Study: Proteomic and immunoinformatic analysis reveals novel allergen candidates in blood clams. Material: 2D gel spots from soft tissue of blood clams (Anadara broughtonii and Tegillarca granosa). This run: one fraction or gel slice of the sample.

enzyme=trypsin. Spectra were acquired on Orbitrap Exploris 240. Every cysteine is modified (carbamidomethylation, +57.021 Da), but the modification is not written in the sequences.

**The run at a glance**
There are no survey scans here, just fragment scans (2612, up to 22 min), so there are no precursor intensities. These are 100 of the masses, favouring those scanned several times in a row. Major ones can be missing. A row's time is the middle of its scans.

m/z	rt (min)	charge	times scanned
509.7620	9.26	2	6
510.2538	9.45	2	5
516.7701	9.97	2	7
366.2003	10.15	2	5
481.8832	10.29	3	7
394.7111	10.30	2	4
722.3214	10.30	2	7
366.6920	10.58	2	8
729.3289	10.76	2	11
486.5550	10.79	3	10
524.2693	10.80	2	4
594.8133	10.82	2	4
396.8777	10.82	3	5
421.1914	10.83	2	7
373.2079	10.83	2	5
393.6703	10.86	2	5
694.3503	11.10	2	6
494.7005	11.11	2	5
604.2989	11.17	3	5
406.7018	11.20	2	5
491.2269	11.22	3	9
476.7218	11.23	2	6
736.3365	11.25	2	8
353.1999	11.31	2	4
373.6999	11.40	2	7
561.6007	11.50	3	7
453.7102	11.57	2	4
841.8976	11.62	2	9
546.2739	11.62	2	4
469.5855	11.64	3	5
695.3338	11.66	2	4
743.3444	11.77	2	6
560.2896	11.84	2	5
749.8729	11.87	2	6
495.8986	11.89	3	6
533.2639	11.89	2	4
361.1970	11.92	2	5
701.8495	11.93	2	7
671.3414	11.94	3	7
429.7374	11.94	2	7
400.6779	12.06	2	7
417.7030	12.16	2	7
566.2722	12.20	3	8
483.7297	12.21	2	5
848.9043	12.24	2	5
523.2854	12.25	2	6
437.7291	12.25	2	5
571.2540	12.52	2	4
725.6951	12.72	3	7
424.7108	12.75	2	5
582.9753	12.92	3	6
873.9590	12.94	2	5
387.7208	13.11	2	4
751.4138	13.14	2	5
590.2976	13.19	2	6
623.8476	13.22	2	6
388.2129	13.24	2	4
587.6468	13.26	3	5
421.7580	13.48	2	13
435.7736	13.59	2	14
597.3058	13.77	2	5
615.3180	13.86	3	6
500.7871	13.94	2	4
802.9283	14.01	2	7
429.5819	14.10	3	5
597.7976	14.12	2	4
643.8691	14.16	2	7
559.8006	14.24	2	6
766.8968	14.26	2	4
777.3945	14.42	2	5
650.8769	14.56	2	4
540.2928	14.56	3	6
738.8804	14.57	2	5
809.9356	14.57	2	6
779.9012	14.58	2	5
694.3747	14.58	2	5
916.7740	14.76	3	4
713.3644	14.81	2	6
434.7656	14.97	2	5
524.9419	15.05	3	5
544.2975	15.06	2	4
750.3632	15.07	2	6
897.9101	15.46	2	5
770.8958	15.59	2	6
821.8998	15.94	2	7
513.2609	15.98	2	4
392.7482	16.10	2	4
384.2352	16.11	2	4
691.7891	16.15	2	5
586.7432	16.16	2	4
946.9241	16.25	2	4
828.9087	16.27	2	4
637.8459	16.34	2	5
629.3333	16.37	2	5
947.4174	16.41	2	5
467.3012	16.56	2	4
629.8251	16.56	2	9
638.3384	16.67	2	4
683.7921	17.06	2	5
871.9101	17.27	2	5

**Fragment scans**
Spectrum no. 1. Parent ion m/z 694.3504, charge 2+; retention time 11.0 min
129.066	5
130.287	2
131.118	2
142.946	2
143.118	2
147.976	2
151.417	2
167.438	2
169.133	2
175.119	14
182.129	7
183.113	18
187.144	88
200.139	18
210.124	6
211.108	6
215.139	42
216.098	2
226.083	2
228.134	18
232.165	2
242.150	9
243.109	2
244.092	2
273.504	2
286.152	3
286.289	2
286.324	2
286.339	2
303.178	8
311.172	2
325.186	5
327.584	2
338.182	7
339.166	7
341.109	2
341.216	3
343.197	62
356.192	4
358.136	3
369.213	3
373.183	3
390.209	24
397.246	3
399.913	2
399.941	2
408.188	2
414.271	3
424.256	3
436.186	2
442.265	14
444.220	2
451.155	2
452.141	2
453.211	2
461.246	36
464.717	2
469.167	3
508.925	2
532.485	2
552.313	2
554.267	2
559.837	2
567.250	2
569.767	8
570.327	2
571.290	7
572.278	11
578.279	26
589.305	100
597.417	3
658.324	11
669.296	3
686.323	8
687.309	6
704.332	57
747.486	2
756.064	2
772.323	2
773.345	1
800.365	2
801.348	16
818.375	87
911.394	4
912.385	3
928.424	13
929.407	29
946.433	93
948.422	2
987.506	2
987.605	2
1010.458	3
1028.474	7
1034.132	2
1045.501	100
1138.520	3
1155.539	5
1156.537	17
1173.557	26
Matched peaks: 175.12 is y1, 303.18 is y2, 390.21 is y3, 461.25 is y4, 589.31 is y5, 704.33 is y6, 818.38 is y7, 946.43 is y8, 1045.50 is y9, 1173.56 is y10, 215.14 is b2, 343.20 is b3, 442.27 is b4, 570.33 is b5, 286.15 is y2-NH3, 373.18 is y3-NH3, 444.22 is y4-NH3, 571.29 is y5-H2O, 572.28 is y5-NH3, 686.32 is y6-H2O, 687.31 is y6-NH3, 800.37 is y7-H2O, 801.35 is y7-NH3, 928.42 is y8-H2O, 929.41 is y8-NH3, 464.72 is y8-H2O++, 1028.47 is y9-NH3, 1155.54 is y10-H2O, 1156.54 is y10-NH3, 578.28 is y10-H2O++, 325.19 is b3-H2O, 424.26 is b4-H2O, 552.31 is b5-H2O, 187.14 is a2, 414.27 is a4, 200.14 is int(QV-CO), 216.10 is int(SQ), 228.13 is int(QV), 242.15 is int(LQ), 243.11 is int(QN), 244.09 is int(DQ), 341.22 is int(LQV), 356.19 is int(QVQ), 358.14 is int(QND)
Best candidate: TLQVQNDQASQR
Assignment confidence: near certain

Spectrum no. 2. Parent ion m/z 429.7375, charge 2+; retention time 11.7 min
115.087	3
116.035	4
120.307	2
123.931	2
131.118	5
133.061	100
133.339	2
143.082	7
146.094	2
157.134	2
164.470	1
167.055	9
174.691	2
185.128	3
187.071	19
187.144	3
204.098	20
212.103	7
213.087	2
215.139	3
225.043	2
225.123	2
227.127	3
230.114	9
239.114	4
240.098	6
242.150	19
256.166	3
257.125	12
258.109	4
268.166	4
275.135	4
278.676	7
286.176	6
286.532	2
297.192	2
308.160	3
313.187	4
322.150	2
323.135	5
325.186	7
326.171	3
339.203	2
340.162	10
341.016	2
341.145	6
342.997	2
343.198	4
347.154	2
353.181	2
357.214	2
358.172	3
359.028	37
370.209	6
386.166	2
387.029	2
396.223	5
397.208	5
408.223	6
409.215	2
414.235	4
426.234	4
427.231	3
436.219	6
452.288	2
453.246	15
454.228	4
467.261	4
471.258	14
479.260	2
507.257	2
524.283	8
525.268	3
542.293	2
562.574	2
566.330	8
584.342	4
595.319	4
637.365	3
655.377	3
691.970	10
Matched peaks: 133.06 is y1, 204.10 is y2, 275.14 is y3, 242.15 is b2, 370.21 is b3, 471.26 is b4, 584.34 is b5, 655.38 is b6, 116.04 is y1-NH3, 187.07 is y2-NH3, 257.13 is y3-H2O, 258.11 is y3-NH3, 225.12 is b2-NH3, 353.18 is b3-NH3, 453.25 is b4-H2O, 454.23 is b4-NH3, 566.33 is b5-H2O, 637.37 is b6-H2O, 115.09 is int(AA-CO), 143.08 is int(AA), 157.13 is int(IA-CO), 185.13 is int(IA), 187.14 is int(TI-CO), 212.10 is int(QT-H2O), 215.14 is int(TI), 230.11 is int(QT), 256.17 is int(IAA), 268.17 is int(TIA-H2O), 286.18 is int(TIA), 325.19 is int(QTI-H2O), 340.16 is int(QQT-H2O), 343.20 is int(QTI), 357.21 is int(TIAA), 358.17 is int(QQT), 414.24 is int(QTIA)
Best candidate: IQQTIAAN
Assignment confidence: near certain

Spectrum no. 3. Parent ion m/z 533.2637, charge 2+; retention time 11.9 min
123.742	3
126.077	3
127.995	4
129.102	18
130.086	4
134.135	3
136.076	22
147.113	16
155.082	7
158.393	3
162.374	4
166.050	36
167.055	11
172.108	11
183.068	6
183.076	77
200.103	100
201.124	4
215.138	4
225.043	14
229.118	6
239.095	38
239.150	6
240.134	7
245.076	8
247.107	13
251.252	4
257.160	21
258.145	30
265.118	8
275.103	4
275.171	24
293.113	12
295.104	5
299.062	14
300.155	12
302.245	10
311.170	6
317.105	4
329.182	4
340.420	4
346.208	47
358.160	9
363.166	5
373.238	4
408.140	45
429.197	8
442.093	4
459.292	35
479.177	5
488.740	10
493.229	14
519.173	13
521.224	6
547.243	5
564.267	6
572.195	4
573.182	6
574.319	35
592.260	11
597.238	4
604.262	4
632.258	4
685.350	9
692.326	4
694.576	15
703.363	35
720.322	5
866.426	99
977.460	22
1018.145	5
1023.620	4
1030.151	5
Matched peaks: 147.11 is y1, 275.17 is y2, 346.21 is y3, 459.29 is y4, 574.32 is y5, 703.36 is y6, 866.43 is y7, 200.10 is b2, 363.17 is b3, 720.32 is b6, 129.10 is y1-H2O, 130.09 is y1-NH3, 257.16 is y2-H2O, 258.15 is y2-NH3, 329.18 is y3-NH3, 685.35 is y6-H2O, 977.46 is y8-NH3, 488.74 is y8-H2O++, 183.08 is b2-NH3, 172.11 is a2, 692.33 is a6, 201.12 is int(DI-CO), 229.12 is int(DI), 245.08 is int(ED), 265.12 is int(YE-CO), 275.10 is int(YE-H2O), 293.11 is int(YE), 300.16 is int(DIA), 358.16 is int(EDI), 408.14 is int(YED), 429.20 is int(EDIA), 521.22 is int(YEDI), 136.08 is imm(Y)
Best candidate: AQYEDIAQK
Assignment confidence: near certain

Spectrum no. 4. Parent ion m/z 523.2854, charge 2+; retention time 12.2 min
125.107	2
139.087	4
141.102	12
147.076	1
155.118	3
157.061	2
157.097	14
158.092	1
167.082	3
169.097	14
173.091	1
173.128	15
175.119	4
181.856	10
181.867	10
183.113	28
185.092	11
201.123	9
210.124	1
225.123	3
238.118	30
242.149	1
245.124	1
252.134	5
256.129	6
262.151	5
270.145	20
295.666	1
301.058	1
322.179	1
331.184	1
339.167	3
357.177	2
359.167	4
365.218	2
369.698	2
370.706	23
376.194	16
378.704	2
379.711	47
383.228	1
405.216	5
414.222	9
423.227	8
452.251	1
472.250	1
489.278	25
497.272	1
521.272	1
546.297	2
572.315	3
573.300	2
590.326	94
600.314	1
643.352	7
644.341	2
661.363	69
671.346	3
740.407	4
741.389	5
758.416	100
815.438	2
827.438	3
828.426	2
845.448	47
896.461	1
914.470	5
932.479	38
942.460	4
Matched peaks: 175.12 is y1, 262.15 is y2, 376.19 is y3, 489.28 is y4, 590.33 is y5, 295.67 is y5++, 661.36 is y6, 331.18 is y6++, 758.42 is y7, 379.71 is y7++, 845.45 is y8, 423.23 is y8++, 932.48 is y9, 201.12 is b2, 158.09 is y1-NH3, 245.12 is y2-NH3, 359.17 is y3-NH3, 472.25 is y4-NH3, 572.32 is y5-H2O, 573.30 is y5-NH3, 643.35 is y6-H2O, 644.34 is y6-NH3, 322.18 is y6-H2O++, 740.41 is y7-H2O, 741.39 is y7-NH3, 370.71 is y7-H2O++, 827.44 is y8-H2O, 828.43 is y8-NH3, 414.22 is y8-H2O++, 914.47 is y9-H2O, 183.11 is b2-H2O, 270.15 is b3-H2O, 173.13 is a2, 141.10 is int(PA-CO), 157.10 is int(SP-CO), 167.08 is int(SP-H2O), 169.10 is int(PA), 173.09 is int(AT), 185.09 is int(SP), 238.12 is int(SPA-H2O), 256.13 is int(SPA), 357.18 is int(SPAT), 383.23 is int(PATL), 497.27 is int(PATLN)
Best candidate: LSSPATLNSR
Assignment confidence: near certain

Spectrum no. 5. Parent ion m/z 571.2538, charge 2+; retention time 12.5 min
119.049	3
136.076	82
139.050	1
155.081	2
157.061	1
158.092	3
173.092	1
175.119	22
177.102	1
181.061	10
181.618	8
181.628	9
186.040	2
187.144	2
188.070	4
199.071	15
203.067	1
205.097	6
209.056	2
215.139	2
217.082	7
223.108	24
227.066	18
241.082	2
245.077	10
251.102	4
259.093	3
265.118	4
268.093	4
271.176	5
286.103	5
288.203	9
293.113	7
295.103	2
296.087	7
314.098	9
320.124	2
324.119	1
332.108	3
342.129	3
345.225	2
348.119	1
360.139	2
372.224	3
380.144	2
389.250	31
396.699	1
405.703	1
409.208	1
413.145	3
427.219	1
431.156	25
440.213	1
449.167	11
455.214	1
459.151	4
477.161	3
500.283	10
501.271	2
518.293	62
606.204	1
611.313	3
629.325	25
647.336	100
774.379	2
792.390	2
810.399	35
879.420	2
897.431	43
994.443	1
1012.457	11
Matched peaks: 175.12 is y1, 288.20 is y2, 389.25 is y3, 518.29 is y4, 647.34 is y5, 810.40 is y6, 405.70 is y6++, 897.43 is y7, 1012.46 is y8, 245.08 is b2, 332.11 is b3, 158.09 is y1-NH3, 271.18 is y2-NH3, 372.22 is y3-NH3, 500.28 is y4-H2O, 501.27 is y4-NH3, 629.33 is y5-H2O, 792.39 is y6-H2O, 396.70 is y6-H2O++, 879.42 is y7-H2O, 440.21 is y7-H2O++, 994.44 is y8-H2O, 227.07 is b2-H2O, 314.10 is b3-H2O, 477.16 is b4-H2O, 606.20 is b5-H2O, 217.08 is a2, 187.14 is int(TI-CO), 203.07 is int(DS), 215.14 is int(TI), 223.11 is int(SY-CO), 241.08 is int(EE-H2O), 251.10 is int(SY), 259.09 is int(EE), 265.12 is int(YE-CO), 293.11 is int(YE), 342.13 is int(EET-H2O), 360.14 is int(EET), 380.14 is int(SYE), 136.08 is imm(Y)
Best candidate: EDSYEETIR
Assignment confidence: near certain

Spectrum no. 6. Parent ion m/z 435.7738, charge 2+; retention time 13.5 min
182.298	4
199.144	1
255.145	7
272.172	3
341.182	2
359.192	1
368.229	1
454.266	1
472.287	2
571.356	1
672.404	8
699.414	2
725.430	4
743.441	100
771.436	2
Matched peaks: 272.17 is y2, 472.29 is y4, 571.36 is y5, 672.40 is y6, 743.44 is y7, 199.14 is b2, 255.15 is y2-NH3, 368.23 is y3-NH3, 725.43 is y7-H2O, 359.19 is int(ATVS)
Best candidate: (me2)-VATVSLPR
Assignment confidence: very likely

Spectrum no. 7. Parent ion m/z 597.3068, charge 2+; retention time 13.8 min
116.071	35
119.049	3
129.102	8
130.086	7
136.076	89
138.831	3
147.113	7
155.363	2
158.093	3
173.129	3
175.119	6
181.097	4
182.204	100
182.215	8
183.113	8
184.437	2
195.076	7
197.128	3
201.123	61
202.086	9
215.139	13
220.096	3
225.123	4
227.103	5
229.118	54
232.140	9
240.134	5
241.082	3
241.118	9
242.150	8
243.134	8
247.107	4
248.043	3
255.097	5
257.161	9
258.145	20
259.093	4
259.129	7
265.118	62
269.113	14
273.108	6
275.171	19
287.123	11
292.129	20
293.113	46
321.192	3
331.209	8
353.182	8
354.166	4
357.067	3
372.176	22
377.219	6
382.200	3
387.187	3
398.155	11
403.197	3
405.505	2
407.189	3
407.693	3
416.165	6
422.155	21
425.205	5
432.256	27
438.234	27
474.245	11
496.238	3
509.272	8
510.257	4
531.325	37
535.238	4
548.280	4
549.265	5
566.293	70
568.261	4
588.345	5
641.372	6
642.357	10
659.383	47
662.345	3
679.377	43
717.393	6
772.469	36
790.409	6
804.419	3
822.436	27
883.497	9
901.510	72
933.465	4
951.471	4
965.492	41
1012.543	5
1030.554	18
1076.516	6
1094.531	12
Matched peaks: 175.12 is y1, 232.14 is y2, 331.21 is y3, 432.26 is y4, 531.33 is y5, 659.38 is y6, 772.47 is y7, 901.51 is y8, 1030.55 is y9, 293.11 is b2, 422.16 is b3, 535.24 is b4, 158.09 is y1-NH3, 257.16 is y5-H2O++, 641.37 is y6-H2O, 642.36 is y6-NH3, 321.19 is y6-H2O++, 883.50 is y8-H2O, 1012.54 is y9-H2O, 265.12 is a2, 240.13 is int(TVG-H2O), 258.15 is int(TVG), 354.17 is int(EEL-H2O), 372.18 is int(EEL), 136.08 is imm(Y)
Best candidate: YEELQVTVGR
Assignment confidence: very likely

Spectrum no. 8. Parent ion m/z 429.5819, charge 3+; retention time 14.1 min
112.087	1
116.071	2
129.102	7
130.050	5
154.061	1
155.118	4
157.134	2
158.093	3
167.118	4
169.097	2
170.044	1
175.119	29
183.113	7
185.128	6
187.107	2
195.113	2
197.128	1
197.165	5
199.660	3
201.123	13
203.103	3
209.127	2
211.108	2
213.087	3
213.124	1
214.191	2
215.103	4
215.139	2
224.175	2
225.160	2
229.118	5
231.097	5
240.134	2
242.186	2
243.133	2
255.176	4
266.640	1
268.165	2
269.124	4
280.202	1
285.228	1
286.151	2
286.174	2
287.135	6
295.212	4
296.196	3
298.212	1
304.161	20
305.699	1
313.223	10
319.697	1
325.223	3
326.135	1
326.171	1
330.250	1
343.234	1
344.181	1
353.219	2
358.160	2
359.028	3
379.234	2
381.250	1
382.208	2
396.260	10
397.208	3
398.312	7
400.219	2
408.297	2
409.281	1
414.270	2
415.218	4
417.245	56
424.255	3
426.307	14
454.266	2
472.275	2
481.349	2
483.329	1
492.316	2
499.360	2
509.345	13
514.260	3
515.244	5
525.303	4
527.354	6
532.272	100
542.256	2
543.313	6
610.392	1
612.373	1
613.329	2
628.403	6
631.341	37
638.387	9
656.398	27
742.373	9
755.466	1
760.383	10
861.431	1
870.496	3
Matched peaks: 175.12 is y1, 304.16 is y2, 417.25 is y3, 209.13 is y3++, 532.27 is y4, 266.64 is y4++, 631.34 is y5, 760.38 is y6, 861.43 is y7, 242.19 is b2, 313.22 is b3, 426.31 is b4, 527.35 is b5, 656.40 is b6, 755.47 is b7, 870.50 is b8, 158.09 is y1-NH3, 286.15 is y2-H2O, 287.14 is y2-NH3, 400.22 is y3-NH3, 514.26 is y4-H2O, 515.24 is y4-NH3, 613.33 is y5-H2O, 742.37 is y6-H2O, 224.18 is b2-H2O, 225.16 is b2-NH3, 295.21 is b3-H2O, 296.20 is b3-NH3, 408.30 is b4-H2O, 409.28 is b4-NH3, 509.35 is b5-H2O, 255.18 is b5-H2O++, 638.39 is b6-H2O, 319.70 is b6-H2O++, 214.19 is a2, 285.23 is a3, 398.31 is a4, 499.36 is a5, 628.40 is a6, 157.13 is int(LA-CO), 185.13 is int(LA), 187.11 is int(VD-CO), 197.13 is int(IT-H2O), 201.12 is int(EV-CO), 203.10 is int(TE-CO), 211.11 is int(EV-H2O), 213.09 is int(TE-H2O), 215.10 is int(VD), 215.14 is int(IT), 229.12 is int(EV), 231.10 is int(TE), 243.13 is int(LE), 268.17 is int(AIT-H2O), 286.17 is int(AIT), 298.21 is int(LAI), 326.17 is int(ITE-H2O), 344.18 is int(ITE), 358.16 is int(DLE), 415.22 is int(AITE), 112.09 is imm(R-NH3)
Best candidate: KLAITEVDLER
Assignment confidence: near certain

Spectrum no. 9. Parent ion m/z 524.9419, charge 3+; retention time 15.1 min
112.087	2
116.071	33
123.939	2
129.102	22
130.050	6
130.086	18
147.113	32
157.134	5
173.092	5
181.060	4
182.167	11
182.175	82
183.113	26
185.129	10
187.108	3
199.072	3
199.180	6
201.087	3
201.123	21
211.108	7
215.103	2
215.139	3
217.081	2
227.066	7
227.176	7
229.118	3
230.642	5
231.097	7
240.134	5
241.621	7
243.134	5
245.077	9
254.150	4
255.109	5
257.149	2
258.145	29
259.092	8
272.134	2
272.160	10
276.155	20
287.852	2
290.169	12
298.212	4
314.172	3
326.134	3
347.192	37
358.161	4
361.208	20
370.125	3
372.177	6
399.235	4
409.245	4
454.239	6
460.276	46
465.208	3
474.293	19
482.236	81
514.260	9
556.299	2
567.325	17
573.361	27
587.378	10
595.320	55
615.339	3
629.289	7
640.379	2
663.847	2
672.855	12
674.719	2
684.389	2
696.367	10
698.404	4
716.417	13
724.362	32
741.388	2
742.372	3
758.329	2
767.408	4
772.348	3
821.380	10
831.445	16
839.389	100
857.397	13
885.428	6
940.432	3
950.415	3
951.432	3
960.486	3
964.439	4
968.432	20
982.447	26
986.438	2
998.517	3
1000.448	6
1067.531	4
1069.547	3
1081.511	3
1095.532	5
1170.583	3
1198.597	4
Matched peaks: 147.11 is y1, 276.16 is y2, 347.19 is y3, 460.28 is y4, 230.64 is y4++, 573.36 is y5, 716.42 is y6, 831.45 is y7, 960.49 is y8, 615.34 is y10++, 672.86 is y11++, 229.12 is b2, 742.37 is b6, 857.40 is b7, 1000.45 is b8, 129.10 is y1-H2O, 130.09 is y1-NH3, 258.15 is y2-H2O, 698.40 is y6-H2O, 663.85 is y11-H2O++, 211.11 is b2-H2O, 326.13 is b3-H2O, 482.24 is b4-H2O, 241.62 is b4-H2O++, 595.32 is b5-H2O, 724.36 is b6-H2O, 839.39 is b7-H2O, 982.45 is b8-H2O, 1095.53 is b9-H2O, 201.12 is a2, 157.13 is int(LA-CO), 173.09 is int(AE-CO), 185.13 is int(LA), 187.11 is int(VD-CO), 199.18 is int(LL-CO), 201.09 is int(AE), 215.10 is int(VD), 215.14 is int(LE-CO), 217.08 is int(ED-CO), 227.07 is int(ED-H2O), 227.18 is int(LL), 231.10 is int(DE(me)-CO), 243.13 is int(LE), 245.08 is int(ED), 257.15 is int(E(me)L), 259.09 is int(DE(me)), 272.13 is int(DR), 298.21 is int(LLA), 314.17 is int(LAE), 358.16 is int(LED), 372.18 is int(DE(me)L), 399.24 is int(RLE), 514.26 is int(DRLE), 112.09 is imm(R-NH3)
Best candidate: EVDRLEDE(me)LLAEK
Assignment confidence: very likely

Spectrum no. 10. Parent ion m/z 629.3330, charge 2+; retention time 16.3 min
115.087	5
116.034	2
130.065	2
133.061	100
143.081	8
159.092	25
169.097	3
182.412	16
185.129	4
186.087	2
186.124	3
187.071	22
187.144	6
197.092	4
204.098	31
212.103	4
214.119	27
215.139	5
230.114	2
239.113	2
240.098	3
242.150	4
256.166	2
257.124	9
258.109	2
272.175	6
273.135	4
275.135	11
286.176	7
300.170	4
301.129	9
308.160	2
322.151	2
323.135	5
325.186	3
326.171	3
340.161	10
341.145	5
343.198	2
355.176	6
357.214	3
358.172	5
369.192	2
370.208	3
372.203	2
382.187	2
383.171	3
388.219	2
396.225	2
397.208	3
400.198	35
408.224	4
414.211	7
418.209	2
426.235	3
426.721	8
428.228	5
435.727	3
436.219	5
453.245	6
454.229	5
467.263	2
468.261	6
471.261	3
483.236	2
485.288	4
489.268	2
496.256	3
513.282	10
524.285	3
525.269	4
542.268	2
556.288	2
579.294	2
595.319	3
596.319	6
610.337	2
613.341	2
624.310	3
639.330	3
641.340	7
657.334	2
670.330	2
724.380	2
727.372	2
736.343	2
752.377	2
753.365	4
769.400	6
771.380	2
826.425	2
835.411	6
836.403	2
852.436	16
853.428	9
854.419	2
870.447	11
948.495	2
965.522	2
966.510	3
Relative to scan 2, the neutral mass is about 399.19 Da heavier. Shared peaks include scan 2's y1, y2 and y3. Shifted by that mass: that scan's b2 to 641.34 (b5 here), b3 to 769.40 (b6 here), b4 to 870.45 (b7 here).
Matched peaks: 133.06 is y1, 204.10 is y2, 275.14 is y3, 388.22 is y4, 489.27 is y5, 214.12 is b2, 400.20 is b3, 513.28 is b4, 641.34 is b5, 769.40 is b6, 870.45 is b7, 116.03 is y1-NH3, 186.09 is y2-H2O, 187.07 is y2-NH3, 257.12 is y3-H2O, 258.11 is y3-NH3, 370.21 is y4-H2O, 471.26 is y5-H2O, 727.37 is y7-H2O, 197.09 is b2-NH3, 382.19 is b3-H2O, 383.17 is b3-NH3, 496.26 is b4-NH3, 624.31 is b5-NH3, 752.38 is b6-NH3, 852.44 is b7-H2O, 853.43 is b7-NH3, 965.52 is b8-H2O, 966.51 is b8-NH3, 186.12 is a2, 372.20 is a3, 485.29 is a4, 613.34 is a5, 115.09 is int(AA-CO), 143.08 is int(AA), 185.13 is int(IA), 187.14 is int(TI-CO), 212.10 is int(QT-H2O), 215.14 is int(TI), 230.11 is int(QT), 242.15 is int(IQ), 256.17 is int(IAA), 272.18 is int(WI-CO), 273.14 is int(NW-CO), 286.18 is int(TIA), 300.17 is int(WI), 301.13 is int(NW), 325.19 is int(QTI-H2O), 340.16 is int(QQT-H2O), 343.20 is int(QTI), 357.21 is int(TIAA), 358.17 is int(QQT), 414.21 is int(NWI), 428.23 is int(WIQ), 542.27 is int(NWIQ), 556.29 is int(WIQQ), 159.09 is imm(W)
Best candidate: VNWIQQTIAAN
Assignment confidence: near certain

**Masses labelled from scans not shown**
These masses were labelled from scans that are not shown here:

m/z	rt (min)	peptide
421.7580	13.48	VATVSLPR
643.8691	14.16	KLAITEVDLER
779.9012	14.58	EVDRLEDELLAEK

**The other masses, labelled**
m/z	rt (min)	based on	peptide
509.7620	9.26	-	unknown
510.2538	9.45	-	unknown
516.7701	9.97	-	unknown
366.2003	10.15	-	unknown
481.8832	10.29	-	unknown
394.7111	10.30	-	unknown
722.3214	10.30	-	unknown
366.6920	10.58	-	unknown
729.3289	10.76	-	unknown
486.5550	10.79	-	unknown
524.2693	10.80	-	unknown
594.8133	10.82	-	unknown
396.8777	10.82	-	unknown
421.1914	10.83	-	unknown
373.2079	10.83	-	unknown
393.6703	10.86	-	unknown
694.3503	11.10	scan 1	TLQVQNDQASQR
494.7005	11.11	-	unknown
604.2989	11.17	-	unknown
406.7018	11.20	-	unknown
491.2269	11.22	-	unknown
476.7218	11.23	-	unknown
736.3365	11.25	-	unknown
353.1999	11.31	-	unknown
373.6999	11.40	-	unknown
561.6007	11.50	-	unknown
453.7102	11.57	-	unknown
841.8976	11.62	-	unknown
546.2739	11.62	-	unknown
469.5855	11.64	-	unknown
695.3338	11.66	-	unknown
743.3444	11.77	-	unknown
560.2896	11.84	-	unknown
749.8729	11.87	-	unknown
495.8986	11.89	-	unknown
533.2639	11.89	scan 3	AQYEDIAQK
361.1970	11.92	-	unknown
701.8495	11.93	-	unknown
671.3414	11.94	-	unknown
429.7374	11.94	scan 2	IQQTIAAN
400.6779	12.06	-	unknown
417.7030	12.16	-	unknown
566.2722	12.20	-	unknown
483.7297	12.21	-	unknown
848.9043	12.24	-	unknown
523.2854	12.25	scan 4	LSSPATLNSR
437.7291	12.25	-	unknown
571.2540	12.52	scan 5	EDSYEETIR
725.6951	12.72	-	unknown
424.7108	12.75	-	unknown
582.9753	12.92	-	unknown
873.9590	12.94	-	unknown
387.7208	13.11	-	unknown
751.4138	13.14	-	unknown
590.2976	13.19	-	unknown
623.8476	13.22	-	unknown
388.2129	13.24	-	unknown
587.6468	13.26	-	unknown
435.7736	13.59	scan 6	(me2)-VATVSLPR
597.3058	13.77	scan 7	YEELQVTVGR
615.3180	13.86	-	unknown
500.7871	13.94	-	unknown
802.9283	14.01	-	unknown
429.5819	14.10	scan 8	KLAITEVDLER
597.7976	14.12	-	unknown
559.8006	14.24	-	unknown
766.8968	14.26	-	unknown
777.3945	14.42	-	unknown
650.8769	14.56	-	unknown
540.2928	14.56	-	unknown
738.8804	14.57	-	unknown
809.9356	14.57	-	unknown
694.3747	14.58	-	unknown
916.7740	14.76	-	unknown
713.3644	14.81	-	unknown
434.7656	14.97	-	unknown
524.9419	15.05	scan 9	EVDRLEDE(me)LLAEK
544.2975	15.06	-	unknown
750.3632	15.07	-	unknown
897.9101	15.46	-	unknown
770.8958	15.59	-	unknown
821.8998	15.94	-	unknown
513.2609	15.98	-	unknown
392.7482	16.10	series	probably an ethoxylated polymer, one of a series 44.026 Da apart in neutral mass
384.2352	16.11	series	probably an ethoxylated polymer, one of a series 44.026 Da apart in neutral mass
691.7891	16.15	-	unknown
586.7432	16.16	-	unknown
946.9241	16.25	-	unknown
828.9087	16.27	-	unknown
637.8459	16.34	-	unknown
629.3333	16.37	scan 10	VNWIQQTIAAN
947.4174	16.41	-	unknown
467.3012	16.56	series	probably an ethoxylated polymer, one of a series 44.026 Da apart in neutral mass
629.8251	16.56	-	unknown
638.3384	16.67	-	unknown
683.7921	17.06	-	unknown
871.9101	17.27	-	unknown